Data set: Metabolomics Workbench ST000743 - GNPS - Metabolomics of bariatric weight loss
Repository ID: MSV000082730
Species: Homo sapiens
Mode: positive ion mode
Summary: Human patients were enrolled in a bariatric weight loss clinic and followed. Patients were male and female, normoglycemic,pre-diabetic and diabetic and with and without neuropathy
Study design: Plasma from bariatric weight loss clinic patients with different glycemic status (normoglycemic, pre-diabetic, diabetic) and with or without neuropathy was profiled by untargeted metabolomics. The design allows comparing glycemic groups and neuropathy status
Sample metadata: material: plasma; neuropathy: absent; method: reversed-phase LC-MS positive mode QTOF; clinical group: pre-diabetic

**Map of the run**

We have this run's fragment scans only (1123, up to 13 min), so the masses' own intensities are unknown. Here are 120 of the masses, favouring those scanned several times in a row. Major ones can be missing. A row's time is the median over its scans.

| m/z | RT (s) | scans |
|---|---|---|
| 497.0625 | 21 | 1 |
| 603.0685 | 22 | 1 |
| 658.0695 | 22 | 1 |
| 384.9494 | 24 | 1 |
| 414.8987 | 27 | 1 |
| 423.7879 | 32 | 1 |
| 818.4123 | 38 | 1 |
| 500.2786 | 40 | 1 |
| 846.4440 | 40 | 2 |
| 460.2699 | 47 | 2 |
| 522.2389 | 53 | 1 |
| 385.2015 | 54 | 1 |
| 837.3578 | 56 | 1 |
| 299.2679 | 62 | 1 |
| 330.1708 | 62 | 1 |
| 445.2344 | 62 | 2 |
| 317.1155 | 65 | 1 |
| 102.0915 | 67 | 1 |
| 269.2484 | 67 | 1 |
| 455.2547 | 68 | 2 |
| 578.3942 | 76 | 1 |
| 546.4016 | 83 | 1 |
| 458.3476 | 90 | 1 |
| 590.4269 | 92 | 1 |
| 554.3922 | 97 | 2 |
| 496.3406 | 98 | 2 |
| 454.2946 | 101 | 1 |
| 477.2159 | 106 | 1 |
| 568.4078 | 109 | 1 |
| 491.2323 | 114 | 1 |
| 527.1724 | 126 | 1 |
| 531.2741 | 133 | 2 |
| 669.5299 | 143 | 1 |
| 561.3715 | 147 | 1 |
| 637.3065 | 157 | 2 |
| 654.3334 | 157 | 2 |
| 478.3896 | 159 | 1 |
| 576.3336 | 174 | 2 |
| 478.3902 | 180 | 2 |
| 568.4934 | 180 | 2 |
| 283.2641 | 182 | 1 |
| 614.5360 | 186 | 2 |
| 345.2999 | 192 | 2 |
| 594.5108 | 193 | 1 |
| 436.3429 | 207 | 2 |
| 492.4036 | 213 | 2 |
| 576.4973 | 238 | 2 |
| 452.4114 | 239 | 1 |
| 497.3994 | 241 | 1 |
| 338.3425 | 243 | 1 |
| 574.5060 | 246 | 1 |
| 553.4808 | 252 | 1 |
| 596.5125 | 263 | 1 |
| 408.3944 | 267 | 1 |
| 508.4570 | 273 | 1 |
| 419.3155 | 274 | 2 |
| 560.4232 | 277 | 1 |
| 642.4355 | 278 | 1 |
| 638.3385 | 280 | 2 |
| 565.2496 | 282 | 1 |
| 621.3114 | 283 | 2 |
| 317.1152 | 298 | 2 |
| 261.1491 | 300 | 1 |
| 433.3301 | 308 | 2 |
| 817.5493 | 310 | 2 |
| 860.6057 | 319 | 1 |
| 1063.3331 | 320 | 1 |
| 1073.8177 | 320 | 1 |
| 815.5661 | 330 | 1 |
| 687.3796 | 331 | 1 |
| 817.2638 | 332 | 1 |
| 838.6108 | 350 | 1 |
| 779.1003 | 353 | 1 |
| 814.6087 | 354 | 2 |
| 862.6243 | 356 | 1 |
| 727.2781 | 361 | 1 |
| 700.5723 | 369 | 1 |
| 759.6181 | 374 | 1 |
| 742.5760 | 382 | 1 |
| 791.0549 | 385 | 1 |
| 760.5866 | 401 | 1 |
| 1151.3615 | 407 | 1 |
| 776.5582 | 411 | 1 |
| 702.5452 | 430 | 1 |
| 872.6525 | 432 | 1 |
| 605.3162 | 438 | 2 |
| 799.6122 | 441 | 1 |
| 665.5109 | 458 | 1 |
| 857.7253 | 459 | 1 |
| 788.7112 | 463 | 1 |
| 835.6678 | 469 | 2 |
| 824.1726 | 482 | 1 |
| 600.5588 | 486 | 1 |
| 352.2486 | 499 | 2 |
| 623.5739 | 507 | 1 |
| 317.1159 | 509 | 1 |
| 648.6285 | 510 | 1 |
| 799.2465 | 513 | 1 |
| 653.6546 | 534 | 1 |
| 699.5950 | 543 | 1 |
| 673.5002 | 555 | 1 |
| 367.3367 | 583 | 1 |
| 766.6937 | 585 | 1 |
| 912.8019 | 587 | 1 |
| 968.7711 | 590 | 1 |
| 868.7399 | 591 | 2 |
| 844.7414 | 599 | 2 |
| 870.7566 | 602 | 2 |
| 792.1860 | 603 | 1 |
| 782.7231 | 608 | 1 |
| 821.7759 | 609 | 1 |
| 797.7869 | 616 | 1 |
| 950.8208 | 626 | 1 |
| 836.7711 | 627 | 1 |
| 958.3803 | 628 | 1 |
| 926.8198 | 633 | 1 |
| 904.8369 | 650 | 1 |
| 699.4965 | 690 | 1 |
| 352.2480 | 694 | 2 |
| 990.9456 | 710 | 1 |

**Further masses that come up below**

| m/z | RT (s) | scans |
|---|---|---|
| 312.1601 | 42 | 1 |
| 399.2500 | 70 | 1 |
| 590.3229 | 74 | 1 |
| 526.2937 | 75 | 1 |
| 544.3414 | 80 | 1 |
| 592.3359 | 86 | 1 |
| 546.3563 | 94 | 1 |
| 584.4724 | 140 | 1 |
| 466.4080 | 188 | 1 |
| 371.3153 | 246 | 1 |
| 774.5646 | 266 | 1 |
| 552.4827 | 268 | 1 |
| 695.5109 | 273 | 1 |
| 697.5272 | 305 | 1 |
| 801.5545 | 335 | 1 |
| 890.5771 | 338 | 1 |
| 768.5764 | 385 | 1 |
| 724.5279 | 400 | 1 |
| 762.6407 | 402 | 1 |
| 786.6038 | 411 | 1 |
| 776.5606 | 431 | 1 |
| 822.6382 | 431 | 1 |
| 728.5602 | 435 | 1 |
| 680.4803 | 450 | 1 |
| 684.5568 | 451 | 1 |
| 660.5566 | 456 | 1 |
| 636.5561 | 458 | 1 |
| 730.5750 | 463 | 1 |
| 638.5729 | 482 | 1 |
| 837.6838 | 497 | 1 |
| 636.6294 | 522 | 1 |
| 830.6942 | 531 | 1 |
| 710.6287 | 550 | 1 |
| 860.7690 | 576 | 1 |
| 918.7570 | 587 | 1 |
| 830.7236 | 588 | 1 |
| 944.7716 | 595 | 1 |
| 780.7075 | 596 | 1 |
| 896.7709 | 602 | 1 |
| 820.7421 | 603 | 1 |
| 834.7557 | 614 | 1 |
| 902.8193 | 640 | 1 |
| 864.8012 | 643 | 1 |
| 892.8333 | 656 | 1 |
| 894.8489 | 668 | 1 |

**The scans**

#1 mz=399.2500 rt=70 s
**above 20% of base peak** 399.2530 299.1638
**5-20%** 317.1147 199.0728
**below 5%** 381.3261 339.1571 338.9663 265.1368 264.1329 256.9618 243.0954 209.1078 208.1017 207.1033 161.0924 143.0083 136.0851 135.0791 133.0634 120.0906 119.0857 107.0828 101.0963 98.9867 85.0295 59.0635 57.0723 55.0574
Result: [M+H]+ of C18H39O7P, probably Tri(butoxyethyl)phosphate, CCCCOCCOP(=O)(OCCOCCCC)OCCOCCCC. Confidence 0.81. Likely class: Organic phosphoric acids and derivatives.
Fragment ions:
399.2530: C18H40O7P+ (precursor)
299.1638: C12H28O6P+ (piece *OP(=O)(OCCOCCCC)OCCOCCCC)
199.0728: C6H16O5P+
119.0857: C9H11+
101.0963: C6H13O+ (piece *CCOCCCC)
Candidates for C18H39O7P [M+H]+, with the chance of each:
Tri(butoxyethyl)phosphate, CCCCOCCOP(=O)(OCCOCCCC)OCCOCCCC (0.81)
none of these (0.19)

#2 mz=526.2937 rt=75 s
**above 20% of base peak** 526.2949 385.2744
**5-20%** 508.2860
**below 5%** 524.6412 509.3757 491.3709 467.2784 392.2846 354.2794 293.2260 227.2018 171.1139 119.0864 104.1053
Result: Fragments are those of a lysophosphatidylethanolamine. Mass fits LPE 22:6, C27H44NO7P, as [M+H]+.
Fragment ions:
526.2949: C27H45NO7P+ (precursor)
508.2860: C27H43NO6P+ (loss of H2O)
467.2784: C25H42NO5P+•
385.2744: C25H37O3+ (loss of C2H8NO4P)
354.2794: C24H36NO+ (loss of C3H9O6P)

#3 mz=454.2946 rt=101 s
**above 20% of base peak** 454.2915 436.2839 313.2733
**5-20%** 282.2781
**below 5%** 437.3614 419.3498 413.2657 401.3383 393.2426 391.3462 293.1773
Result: Lipid: LPE 16:0 (C21H44NO7P, [M+H]+). The spectrum gives chain length, not branching or attachment site.
Fragment ions:
454.2915: C21H45NO7P+ (precursor)
436.2839: C21H43NO6P+ (loss of H2O)
393.2426: C19H38O6P+ (loss of C2H7NO)
313.2733: C19H37O3+ (loss of C2H8NO4P)
282.2781: C18H36NO+ (loss of C3H9O6P)

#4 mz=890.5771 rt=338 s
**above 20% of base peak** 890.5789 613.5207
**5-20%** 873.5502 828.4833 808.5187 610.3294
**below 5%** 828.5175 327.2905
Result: PI 37:4, C46H81O13P, [M+NH4]+; phosphatidylinositol by its class-specific fragments. Sum composition; the individual chains are not resolved.
Fragment ions:
890.5789: C46H85NO13P+ (precursor)
873.5502: C46H82O13P+ (loss of NH3)
613.5207: C40H69O4+
327.2905: C20H39O3+

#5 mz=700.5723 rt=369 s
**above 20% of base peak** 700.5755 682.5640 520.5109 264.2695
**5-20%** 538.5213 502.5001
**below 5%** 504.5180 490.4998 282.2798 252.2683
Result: HexCer 18:1;O2/16:0, C40H77NO8, [M+H]+; hexosylceramide by its class-specific fragments.
Fragment ions:
700.5755: C40H78NO8+ (precursor)
682.5640: C40H76NO7+ (loss of H2O)
538.5213: C34H68NO3+ (loss of C6H10O5)
520.5109: C34H66NO2+ (loss of C6H12O6)
502.5001: C34H64NO+ (loss of C6H14O7)
264.2695: C18H34N+

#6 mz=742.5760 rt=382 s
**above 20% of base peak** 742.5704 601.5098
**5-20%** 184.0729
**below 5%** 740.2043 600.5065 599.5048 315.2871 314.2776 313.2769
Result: Lipid: PC O-34:3 (C42H80NO7P, [M+H]+).
Fragment ions:
742.5704: C42H81NO7P+ (precursor)
599.5048: C39H67O4+
184.0729: C5H15NO4P+

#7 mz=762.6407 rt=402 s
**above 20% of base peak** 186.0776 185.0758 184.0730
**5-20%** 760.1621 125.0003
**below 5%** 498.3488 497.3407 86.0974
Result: Level 3: PC O-35:0 | C43H88NO7P | [M+H]+.
Fragment ions:
184.0730: C5H15NO4P+
125.0003: C2H6O4P+

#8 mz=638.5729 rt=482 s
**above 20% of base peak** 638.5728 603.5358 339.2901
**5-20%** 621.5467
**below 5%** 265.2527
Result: diacylglycerol; DG 18:1_18:1; C39H72O5; [M+NH4]+.
Fragment ions:
638.5728: C39H76NO5+ (precursor)
621.5467: C39H73O5+ (loss of NH3)
603.5358: C39H71O4+ (loss of H2O + NH3)
339.2901: C21H39O3+

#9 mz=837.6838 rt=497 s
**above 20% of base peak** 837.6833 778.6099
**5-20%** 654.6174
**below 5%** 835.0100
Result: [M+Na]+ of SM 42:1;O2, C47H95N2O6P. Confidence 0.94.
Fragment ions:
837.6833: C47H95N2NaO6P+ (precursor)
778.6099: C44H86NNaO6P+ (loss of C3H9N)

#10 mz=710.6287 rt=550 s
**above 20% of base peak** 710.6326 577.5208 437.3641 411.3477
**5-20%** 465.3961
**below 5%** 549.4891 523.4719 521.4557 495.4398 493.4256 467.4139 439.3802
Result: [M+NH4]+ of TG 40:1, C43H80O6 (rule-based lipid annotation). Only the total of carbons and double bonds is known.
Fragment ions:
710.6326: C43H84NO6+ (precursor)
577.5208: C37H69O4+ (loss of C6H15NO2)
549.4891: C35H65O4+ (loss of C8H19NO2)
523.4719: C33H63O4+ (loss of C10H21NO2)
521.4557: C33H61O4+ (loss of C10H23NO2)
495.4398: C31H59O4+
493.4256: C31H57O4+
465.3961: C29H53O4+
439.3802: C27H51O4+
437.3641: C27H49O4+
411.3477: C25H47O4+

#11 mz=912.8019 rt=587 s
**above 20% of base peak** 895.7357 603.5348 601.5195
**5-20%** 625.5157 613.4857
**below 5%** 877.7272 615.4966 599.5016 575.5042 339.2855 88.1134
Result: triacylglycerol; TG 55:5; C58H102O6; [M+NH4]+.
Fragment ions:
625.5157: C41H69O4+
613.4857: C39H65O5+
603.5348: C39H71O4+
601.5195: C39H69O4+
599.5016: C39H67O4+

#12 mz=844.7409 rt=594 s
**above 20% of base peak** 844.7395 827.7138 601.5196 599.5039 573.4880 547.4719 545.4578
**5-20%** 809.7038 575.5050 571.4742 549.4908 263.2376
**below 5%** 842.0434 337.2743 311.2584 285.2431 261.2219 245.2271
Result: [M+NH4]+ of TG 50:4, C53H94O6 (rule-based lipid annotation). Sum composition; the individual chains are not resolved.
Fragment ions:
844.7395: C53H98NO6+ (precursor)
827.7138: C53H95O6+ (loss of NH3)
809.7038: C53H93O5+ (loss of H2O + NH3)
601.5196: C39H69O4+
599.5039: C39H67O4+
575.5050: C37H67O4+
573.4880: C37H65O4+
571.4742: C37H63O4+
549.4908: C35H65O4+
547.4719: C35H63O4+
545.4578: C35H61O4+
263.2376: C18H31O+

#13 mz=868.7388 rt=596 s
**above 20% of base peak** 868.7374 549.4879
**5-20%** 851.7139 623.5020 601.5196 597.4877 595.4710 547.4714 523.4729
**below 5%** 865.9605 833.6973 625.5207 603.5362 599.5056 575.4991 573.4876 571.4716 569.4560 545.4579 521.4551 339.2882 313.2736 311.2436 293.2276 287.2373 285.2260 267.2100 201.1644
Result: Level 3: TG 52:6 | C55H94O6 | [M+NH4]+.
Fragment ions:
868.7374: C55H98NO6+ (precursor)
851.7139: C55H95O6+ (loss of NH3)
833.6973: C55H93O5+ (loss of H2O + NH3)
625.5207: C41H69O4+
623.5020: C41H67O4+
603.5362: C39H71O4+
601.5196: C39H69O4+
599.5056: C39H67O4+
597.4877: C39H65O4+
595.4710: C39H63O4+
573.4876: C37H65O4+
571.4716: C37H63O4+
569.4560: C37H61O4+
549.4879: C35H65O4+
547.4714: C35H63O4+
523.4729: C33H63O4+
521.4551: C33H61O4+
339.2882: C21H39O3+
313.2736: C19H37O3+
267.2100: C20H27+
201.1644: C15H21+

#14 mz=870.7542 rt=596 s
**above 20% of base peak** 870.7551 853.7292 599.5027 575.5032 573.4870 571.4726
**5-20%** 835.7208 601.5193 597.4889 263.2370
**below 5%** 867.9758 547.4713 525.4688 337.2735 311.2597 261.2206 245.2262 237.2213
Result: triacylglycerol; TG 52:5; C55H96O6; [M+NH4]+. Sum composition; the individual chains are not resolved.
Fragment ions:
870.7551: C55H100NO6+ (precursor)
853.7292: C55H97O6+ (loss of NH3)
835.7208: C55H95O5+ (loss of H2O + NH3)
601.5193: C39H69O4+
599.5027: C39H67O4+
597.4889: C39H65O4+
575.5032: C37H67O4+
573.4870: C37H65O4+
571.4726: C37H63O4+
337.2735: C21H37O3+
263.2370: C18H31O+
261.2206: C18H29O+

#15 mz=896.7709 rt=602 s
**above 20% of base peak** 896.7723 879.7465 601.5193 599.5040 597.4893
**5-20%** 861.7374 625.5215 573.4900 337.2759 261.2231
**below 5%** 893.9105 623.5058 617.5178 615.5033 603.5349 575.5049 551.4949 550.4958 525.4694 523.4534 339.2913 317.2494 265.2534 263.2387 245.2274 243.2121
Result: triacylglycerol; TG 54:6; C57H98O6; [M+NH4]+.
Fragment ions:
896.7723: C57H102NO6+ (precursor)
879.7465: C57H99O6+ (loss of NH3)
861.7374: C57H97O5+ (loss of H2O + NH3)
625.5215: C41H69O4+
623.5058: C41H67O4+
603.5349: C39H71O4+
601.5193: C39H69O4+
599.5040: C39H67O4+
597.4893: C39H65O4+
575.5049: C37H67O4+
573.4900: C37H65O4+
339.2913: C21H39O3+
263.2387: C18H31O+
261.2231: C18H29O+

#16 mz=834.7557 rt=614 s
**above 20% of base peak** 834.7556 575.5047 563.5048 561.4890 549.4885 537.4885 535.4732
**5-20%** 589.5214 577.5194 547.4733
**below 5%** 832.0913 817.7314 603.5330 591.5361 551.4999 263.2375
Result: Lipid: TG 49:2 (C52H96O6, [M+NH4]+).
Fragment ions:
834.7556: C52H100NO6+ (precursor)
817.7314: C52H97O6+ (loss of NH3)
589.5214: C38H69O4+
577.5194: C37H69O4+
575.5047: C37H67O4+
563.5048: C36H67O4+
561.4890: C36H65O4+
549.4885: C35H65O4+
547.4733: C35H63O4+
537.4885: C34H65O4+
535.4732: C34H63O4+

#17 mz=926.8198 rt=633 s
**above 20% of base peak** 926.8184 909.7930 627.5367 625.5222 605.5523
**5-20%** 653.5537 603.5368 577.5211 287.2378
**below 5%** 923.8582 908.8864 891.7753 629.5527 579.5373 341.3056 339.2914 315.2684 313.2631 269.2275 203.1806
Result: Level 3: TG 56:5 | C59H104O6 | [M+NH4]+.
Fragment ions:
926.8184: C59H108NO6+ (precursor)
909.7930: C59H105O6+ (loss of NH3)
891.7753: C59H103O5+ (loss of H2O + NH3)
653.5537: C43H73O4+
629.5527: C41H73O4+
627.5367: C41H71O4+
625.5222: C41H69O4+
605.5523: C39H73O4+
603.5368: C39H71O4+
579.5373: C37H71O4+
577.5211: C37H69O4+
341.3056: C21H41O3+
339.2914: C21H39O3+
287.2378: C20H31O+
269.2275: C20H29+
203.1806: C15H23+

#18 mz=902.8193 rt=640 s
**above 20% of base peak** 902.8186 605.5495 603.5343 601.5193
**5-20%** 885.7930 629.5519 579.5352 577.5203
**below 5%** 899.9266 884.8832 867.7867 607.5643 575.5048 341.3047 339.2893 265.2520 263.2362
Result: [M+NH4]+ of TG 54:3, C57H104O6 (rule-based lipid annotation).
Fragment ions:
902.8186: C57H108NO6+ (precursor)
885.7930: C57H105O6+ (loss of NH3)
629.5519: C41H73O4+
605.5495: C39H73O4+
603.5343: C39H71O4+
601.5193: C39H69O4+
579.5352: C37H71O4+
577.5203: C37H69O4+
575.5048: C37H67O4+
339.2893: C21H39O3+

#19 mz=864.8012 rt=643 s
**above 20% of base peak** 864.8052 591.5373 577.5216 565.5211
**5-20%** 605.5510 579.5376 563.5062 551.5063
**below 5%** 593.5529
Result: Level 3: TG 51:1 | C54H102O6 | [M+NH4]+.
Fragment ions:
864.8052: C54H106NO6+ (precursor)
605.5510: C39H73O4+
591.5373: C38H71O4+
579.5376: C37H71O4+
577.5216: C37H69O4+
565.5211: C36H69O4+
563.5062: C36H67O4+
551.5063: C35H67O4+

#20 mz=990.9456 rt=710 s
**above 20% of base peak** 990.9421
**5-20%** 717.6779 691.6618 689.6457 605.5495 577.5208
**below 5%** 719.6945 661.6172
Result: Level 3: TG 60:1 | C63H120O6 | [M+NH4]+. Sum composition; the individual chains are not resolved.
Fragment ions:
990.9421: C63H124NO6+ (precursor)
719.6945: C47H91O4+
717.6779: C47H89O4+
691.6618: C45H87O4+
689.6457: C45H85O4+
605.5495: C39H73O4+
577.5208: C37H69O4+

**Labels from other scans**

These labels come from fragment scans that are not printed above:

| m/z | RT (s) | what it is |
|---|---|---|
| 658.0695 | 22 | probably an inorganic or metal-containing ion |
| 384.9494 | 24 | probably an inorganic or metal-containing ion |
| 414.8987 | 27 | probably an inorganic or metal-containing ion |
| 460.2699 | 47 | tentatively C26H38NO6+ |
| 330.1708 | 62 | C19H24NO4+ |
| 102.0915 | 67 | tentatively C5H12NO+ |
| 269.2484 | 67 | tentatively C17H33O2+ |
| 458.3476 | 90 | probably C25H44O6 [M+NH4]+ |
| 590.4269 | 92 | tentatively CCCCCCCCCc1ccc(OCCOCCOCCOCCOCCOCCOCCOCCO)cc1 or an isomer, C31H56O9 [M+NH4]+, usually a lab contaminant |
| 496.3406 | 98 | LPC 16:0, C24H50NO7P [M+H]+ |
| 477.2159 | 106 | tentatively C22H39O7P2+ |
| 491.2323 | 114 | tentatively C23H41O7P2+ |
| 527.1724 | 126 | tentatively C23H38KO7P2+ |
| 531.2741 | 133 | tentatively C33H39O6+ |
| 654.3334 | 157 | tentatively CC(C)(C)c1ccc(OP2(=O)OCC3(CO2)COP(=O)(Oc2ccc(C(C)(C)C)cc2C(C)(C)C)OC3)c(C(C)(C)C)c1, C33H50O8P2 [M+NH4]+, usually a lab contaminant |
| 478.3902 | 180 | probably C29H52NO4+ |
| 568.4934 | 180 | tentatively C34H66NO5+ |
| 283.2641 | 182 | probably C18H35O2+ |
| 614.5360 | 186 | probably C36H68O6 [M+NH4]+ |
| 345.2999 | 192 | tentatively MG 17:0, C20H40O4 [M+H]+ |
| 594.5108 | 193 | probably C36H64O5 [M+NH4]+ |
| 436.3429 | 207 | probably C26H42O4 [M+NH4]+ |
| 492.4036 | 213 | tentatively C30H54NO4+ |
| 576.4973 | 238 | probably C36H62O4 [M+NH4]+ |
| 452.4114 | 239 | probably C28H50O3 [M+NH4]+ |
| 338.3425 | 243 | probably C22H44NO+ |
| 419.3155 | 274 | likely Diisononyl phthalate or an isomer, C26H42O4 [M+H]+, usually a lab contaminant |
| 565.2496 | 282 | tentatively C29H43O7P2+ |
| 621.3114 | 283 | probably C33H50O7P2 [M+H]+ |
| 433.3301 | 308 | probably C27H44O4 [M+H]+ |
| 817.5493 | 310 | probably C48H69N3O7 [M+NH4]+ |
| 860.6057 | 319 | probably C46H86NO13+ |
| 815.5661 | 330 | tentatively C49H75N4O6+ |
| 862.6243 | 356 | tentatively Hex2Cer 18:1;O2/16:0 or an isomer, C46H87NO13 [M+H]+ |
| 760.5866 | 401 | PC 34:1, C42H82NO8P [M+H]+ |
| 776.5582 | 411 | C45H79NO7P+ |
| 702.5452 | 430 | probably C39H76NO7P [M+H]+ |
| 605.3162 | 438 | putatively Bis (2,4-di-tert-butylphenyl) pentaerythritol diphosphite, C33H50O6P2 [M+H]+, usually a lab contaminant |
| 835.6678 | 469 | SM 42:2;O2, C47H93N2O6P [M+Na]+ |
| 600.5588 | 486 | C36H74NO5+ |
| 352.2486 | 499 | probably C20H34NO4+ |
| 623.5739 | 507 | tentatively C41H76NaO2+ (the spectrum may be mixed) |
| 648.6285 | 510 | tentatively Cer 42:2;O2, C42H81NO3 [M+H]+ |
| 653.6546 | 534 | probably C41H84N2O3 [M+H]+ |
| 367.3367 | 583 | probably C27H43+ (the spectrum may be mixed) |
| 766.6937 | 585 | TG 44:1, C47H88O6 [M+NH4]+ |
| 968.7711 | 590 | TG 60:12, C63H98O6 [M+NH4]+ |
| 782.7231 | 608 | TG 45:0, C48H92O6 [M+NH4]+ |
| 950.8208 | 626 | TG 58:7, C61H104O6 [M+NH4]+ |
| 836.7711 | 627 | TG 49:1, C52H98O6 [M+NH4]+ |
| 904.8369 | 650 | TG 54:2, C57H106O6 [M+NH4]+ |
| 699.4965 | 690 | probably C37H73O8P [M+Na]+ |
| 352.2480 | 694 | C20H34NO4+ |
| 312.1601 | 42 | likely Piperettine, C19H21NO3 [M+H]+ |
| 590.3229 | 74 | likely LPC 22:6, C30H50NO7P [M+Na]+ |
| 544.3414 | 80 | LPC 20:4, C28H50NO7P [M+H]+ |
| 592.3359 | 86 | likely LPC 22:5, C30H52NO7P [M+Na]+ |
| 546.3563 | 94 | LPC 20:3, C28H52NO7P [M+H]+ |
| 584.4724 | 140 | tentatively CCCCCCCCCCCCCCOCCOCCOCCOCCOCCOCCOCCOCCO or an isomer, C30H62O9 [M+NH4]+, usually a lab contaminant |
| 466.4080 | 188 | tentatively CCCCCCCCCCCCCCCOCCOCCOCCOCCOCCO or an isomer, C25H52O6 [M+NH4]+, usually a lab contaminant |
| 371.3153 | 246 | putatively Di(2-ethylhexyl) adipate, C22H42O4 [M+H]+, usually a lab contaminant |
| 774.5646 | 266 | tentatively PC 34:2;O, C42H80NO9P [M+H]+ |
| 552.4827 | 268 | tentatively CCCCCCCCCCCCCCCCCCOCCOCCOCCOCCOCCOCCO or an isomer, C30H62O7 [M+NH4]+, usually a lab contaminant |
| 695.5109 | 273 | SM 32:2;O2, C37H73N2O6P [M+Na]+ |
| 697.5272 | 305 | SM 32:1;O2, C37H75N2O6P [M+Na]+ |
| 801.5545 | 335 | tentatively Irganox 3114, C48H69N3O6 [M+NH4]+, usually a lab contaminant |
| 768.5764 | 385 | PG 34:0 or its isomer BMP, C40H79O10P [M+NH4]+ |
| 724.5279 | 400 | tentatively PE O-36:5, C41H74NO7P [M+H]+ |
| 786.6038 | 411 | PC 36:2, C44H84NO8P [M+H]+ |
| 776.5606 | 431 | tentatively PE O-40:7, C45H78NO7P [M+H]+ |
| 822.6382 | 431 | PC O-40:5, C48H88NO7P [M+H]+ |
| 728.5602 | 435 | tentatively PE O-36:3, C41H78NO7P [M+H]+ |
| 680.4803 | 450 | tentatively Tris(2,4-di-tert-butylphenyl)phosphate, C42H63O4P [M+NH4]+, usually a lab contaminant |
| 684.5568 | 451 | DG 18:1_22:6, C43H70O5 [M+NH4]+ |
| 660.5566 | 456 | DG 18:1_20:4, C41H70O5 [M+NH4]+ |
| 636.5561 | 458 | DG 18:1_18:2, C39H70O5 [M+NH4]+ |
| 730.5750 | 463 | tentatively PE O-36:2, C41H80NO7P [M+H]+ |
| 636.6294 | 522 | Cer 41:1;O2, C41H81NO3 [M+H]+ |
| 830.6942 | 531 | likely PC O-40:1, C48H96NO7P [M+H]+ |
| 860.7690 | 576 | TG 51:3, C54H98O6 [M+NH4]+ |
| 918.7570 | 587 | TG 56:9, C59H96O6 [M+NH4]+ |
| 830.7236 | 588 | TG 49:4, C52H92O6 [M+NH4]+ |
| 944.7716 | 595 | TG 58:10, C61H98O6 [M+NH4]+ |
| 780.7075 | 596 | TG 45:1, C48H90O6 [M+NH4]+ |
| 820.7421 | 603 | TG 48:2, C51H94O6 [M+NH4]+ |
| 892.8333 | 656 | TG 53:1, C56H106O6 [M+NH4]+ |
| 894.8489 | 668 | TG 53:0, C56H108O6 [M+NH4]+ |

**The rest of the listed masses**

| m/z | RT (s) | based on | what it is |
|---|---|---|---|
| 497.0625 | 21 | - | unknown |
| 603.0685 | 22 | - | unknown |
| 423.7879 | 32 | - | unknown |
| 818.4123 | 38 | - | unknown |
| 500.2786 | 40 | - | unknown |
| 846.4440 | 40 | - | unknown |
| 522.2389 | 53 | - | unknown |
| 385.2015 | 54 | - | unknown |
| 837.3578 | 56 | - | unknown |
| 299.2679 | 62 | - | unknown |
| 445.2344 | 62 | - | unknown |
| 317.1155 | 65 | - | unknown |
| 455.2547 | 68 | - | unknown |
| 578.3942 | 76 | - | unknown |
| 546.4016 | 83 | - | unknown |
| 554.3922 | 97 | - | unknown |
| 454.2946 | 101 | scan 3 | LPE 16:0, C21H44NO7P [M+H]+ |
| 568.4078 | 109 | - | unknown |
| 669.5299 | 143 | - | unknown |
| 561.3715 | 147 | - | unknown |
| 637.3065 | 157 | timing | probably [M+H]+ of the molecule that gives 654.3334 (C33H50O8P2), usually a lab contaminant |
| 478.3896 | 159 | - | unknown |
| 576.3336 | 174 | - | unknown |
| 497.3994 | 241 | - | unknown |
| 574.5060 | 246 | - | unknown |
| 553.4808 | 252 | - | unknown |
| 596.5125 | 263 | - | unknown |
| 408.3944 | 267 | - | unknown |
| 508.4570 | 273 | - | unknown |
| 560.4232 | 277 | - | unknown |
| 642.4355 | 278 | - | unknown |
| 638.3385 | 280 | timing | probably [M+NH4]+ of the molecule that gives 621.3114 (C33H50O7P2) |
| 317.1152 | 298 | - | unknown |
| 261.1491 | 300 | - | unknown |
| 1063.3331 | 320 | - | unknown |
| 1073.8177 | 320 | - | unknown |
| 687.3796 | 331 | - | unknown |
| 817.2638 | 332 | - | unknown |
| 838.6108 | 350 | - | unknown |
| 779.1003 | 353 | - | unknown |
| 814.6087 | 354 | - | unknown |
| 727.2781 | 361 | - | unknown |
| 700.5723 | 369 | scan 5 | HexCer 18:1;O2/16:0, C40H77NO8 [M+H]+ |
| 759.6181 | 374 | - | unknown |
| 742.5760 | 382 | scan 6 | PC O-34:3, C42H80NO7P [M+H]+ |
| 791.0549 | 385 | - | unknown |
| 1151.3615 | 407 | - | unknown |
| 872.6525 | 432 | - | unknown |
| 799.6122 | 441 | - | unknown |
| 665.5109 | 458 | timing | probably [M+Na]+ of the molecule that gives 660.5566 (DG 18:1_20:4) |
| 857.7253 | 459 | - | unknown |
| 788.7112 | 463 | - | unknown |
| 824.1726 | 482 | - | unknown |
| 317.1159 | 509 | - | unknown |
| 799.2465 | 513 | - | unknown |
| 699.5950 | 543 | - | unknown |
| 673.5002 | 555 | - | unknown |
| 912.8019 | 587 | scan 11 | TG 55:5, C58H102O6 [M+NH4]+ |
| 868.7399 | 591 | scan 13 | TG 52:6, C55H94O6 [M+NH4]+ |
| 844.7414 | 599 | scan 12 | TG 50:4, C53H94O6 [M+NH4]+ |
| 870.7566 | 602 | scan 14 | TG 52:5, C55H96O6 [M+NH4]+ |
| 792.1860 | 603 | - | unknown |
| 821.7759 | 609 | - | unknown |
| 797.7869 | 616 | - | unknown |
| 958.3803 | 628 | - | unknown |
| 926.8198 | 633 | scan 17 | TG 56:5, C59H104O6 [M+NH4]+ |
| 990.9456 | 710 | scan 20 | TG 60:1, C63H120O6 [M+NH4]+ |
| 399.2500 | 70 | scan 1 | likely Tri(butoxyethyl)phosphate, C18H39O7P [M+H]+, usually a lab contaminant |
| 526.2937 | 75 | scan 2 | LPE 22:6, C27H44NO7P [M+H]+ |
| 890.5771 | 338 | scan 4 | PI 37:4, C46H81O13P [M+NH4]+ |
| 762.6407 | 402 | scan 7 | PC O-35:0, C43H88NO7P [M+H]+ |
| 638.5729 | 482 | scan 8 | DG 18:1_18:1, C39H72O5 [M+NH4]+ |
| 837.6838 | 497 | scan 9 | SM 42:1;O2, C47H95N2O6P [M+Na]+ |
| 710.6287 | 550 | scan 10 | TG 40:1, C43H80O6 [M+NH4]+ |
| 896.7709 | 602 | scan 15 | TG 54:6, C57H98O6 [M+NH4]+ |
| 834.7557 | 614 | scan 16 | TG 49:2, C52H96O6 [M+NH4]+ |
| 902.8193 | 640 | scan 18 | TG 54:3, C57H104O6 [M+NH4]+ |
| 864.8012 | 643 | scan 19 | TG 51:1, C54H102O6 [M+NH4]+ |

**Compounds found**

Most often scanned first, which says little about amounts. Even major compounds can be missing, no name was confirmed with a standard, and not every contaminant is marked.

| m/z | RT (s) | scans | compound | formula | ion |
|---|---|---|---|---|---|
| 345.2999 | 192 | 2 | tentatively MG 17:0 | C20H40O4 | [M+H]+ |
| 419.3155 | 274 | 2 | likely Diisononyl phthalate or an isomer, usually a lab contaminant | C26H42O4 | [M+H]+ |
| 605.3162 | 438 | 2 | putatively Bis (2,4-di-tert-butylphenyl) pentaerythritol diphosphite, usually a lab contaminant | C33H50O6P2 | [M+H]+ |
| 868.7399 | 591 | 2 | TG 52:6 | C55H94O6 | [M+NH4]+ |
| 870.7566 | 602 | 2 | TG 52:5 | C55H96O6 | [M+NH4]+ |
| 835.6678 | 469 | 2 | SM 42:2;O2 | C47H93N2O6P | [M+Na]+ |
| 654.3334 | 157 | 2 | tentatively CC(C)(C)c1ccc(OP2(=O)OCC3(CO2)COP(=O)(Oc2ccc(C(C)(C)C)cc2C(C)(C)C)OC3)c(C(C)(C)C)c1, usually a lab contaminant | C33H50O8P2 | [M+NH4]+ |
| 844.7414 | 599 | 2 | TG 50:4 | C53H94O6 | [M+NH4]+ |
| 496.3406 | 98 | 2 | LPC 16:0 | C24H50NO7P | [M+H]+ |
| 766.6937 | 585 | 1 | TG 44:1 | C47H88O6 | [M+NH4]+ |
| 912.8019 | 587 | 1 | TG 55:5 | C58H102O6 | [M+NH4]+ |
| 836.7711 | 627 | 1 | TG 49:1 | C52H98O6 | [M+NH4]+ |
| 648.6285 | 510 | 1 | tentatively Cer 42:2;O2 | C42H81NO3 | [M+H]+ |
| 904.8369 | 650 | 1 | TG 54:2 | C57H106O6 | [M+NH4]+ |
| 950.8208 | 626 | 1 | TG 58:7 | C61H104O6 | [M+NH4]+ |
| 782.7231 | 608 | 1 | TG 45:0 | C48H92O6 | [M+NH4]+ |
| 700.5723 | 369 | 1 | HexCer 18:1;O2/16:0 | C40H77NO8 | [M+H]+ |
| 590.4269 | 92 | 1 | tentatively CCCCCCCCCc1ccc(OCCOCCOCCOCCOCCOCCOCCOCCO)cc1 or an isomer, usually a lab contaminant | C31H56O9 | [M+NH4]+ |
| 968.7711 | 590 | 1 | TG 60:12 | C63H98O6 | [M+NH4]+ |
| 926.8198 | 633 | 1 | TG 56:5 | C59H104O6 | [M+NH4]+ |
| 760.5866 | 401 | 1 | PC 34:1 | C42H82NO8P | [M+H]+ |
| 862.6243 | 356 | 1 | tentatively Hex2Cer 18:1;O2/16:0 or an isomer | C46H87NO13 | [M+H]+ |
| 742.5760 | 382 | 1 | PC O-34:3 | C42H80NO7P | [M+H]+ |
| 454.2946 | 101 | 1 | LPE 16:0 | C21H44NO7P | [M+H]+ |
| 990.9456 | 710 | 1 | TG 60:1 | C63H120O6 | [M+NH4]+ |
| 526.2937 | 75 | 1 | LPE 22:6 | C27H44NO7P | [M+H]+ |
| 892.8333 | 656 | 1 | TG 53:1 | C56H106O6 | [M+NH4]+ |
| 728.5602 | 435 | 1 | tentatively PE O-36:3 | C41H78NO7P | [M+H]+ |
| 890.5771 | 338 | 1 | PI 37:4 | C46H81O13P | [M+NH4]+ |
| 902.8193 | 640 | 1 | TG 54:3 | C57H104O6 | [M+NH4]+ |
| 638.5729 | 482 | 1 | DG 18:1_18:1 | C39H72O5 | [M+NH4]+ |
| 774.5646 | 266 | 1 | tentatively PC 34:2;O | C42H80NO9P | [M+H]+ |
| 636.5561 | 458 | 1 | DG 18:1_18:2 | C39H70O5 | [M+NH4]+ |
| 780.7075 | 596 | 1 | TG 45:1 | C48H90O6 | [M+NH4]+ |
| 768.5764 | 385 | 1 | PG 34:0 or its isomer BMP | C40H79O10P | [M+NH4]+ |
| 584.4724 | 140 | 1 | tentatively CCCCCCCCCCCCCCOCCOCCOCCOCCOCCOCCOCCOCCO or an isomer, usually a lab contaminant | C30H62O9 | [M+NH4]+ |
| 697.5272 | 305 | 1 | SM 32:1;O2 | C37H75N2O6P | [M+Na]+ |
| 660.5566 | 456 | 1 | DG 18:1_20:4 | C41H70O5 | [M+NH4]+ |
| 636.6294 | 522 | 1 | Cer 41:1;O2 | C41H81NO3 | [M+H]+ |
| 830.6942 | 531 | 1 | likely PC O-40:1 | C48H96NO7P | [M+H]+ |
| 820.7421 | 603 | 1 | TG 48:2 | C51H94O6 | [M+NH4]+ |
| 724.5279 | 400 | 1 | tentatively PE O-36:5 | C41H74NO7P | [M+H]+ |
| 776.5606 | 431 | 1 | tentatively PE O-40:7 | C45H78NO7P | [M+H]+ |
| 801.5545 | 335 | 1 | tentatively Irganox 3114, usually a lab contaminant | C48H69N3O6 | [M+NH4]+ |
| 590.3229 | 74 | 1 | likely LPC 22:6 | C30H50NO7P | [M+Na]+ |
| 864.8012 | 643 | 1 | TG 51:1 | C54H102O6 | [M+NH4]+ |
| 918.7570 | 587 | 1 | TG 56:9 | C59H96O6 | [M+NH4]+ |
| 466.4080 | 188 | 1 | tentatively CCCCCCCCCCCCCCCOCCOCCOCCOCCOCCO or an isomer, usually a lab contaminant | C25H52O6 | [M+NH4]+ |
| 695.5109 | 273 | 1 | SM 32:2;O2 | C37H73N2O6P | [M+Na]+ |
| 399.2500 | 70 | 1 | likely Tri(butoxyethyl)phosphate, usually a lab contaminant | C18H39O7P | [M+H]+ |
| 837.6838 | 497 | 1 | SM 42:1;O2 | C47H95N2O6P | [M+Na]+ |
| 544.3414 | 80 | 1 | LPC 20:4 | C28H50NO7P | [M+H]+ |
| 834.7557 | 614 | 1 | TG 49:2 | C52H96O6 | [M+NH4]+ |
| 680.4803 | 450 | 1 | tentatively Tris(2,4-di-tert-butylphenyl)phosphate, usually a lab contaminant | C42H63O4P | [M+NH4]+ |
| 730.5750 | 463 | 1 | tentatively PE O-36:2 | C41H80NO7P | [M+H]+ |
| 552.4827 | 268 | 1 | tentatively CCCCCCCCCCCCCCCCCCOCCOCCOCCOCCOCCOCCO or an isomer, usually a lab contaminant | C30H62O7 | [M+NH4]+ |
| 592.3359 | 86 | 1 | likely LPC 22:5 | C30H52NO7P | [M+Na]+ |
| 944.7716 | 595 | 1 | TG 58:10 | C61H98O6 | [M+NH4]+ |
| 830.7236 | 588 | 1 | TG 49:4 | C52H92O6 | [M+NH4]+ |
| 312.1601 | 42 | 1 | likely Piperettine | C19H21NO3 | [M+H]+ |
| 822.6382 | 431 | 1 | PC O-40:5 | C48H88NO7P | [M+H]+ |
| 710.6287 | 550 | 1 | TG 40:1 | C43H80O6 | [M+NH4]+ |
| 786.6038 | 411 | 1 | PC 36:2 | C44H84NO8P | [M+H]+ |
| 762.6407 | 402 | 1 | PC O-35:0 | C43H88NO7P | [M+H]+ |
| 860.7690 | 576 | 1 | TG 51:3 | C54H98O6 | [M+NH4]+ |
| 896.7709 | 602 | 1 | TG 54:6 | C57H98O6 | [M+NH4]+ |
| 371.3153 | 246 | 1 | putatively Di(2-ethylhexyl) adipate, usually a lab contaminant | C22H42O4 | [M+H]+ |
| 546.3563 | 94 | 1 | LPC 20:3 | C28H52NO7P | [M+H]+ |
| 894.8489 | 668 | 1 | TG 53:0 | C56H108O6 | [M+NH4]+ |
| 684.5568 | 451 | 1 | DG 18:1_22:6 | C43H70O5 | [M+NH4]+ |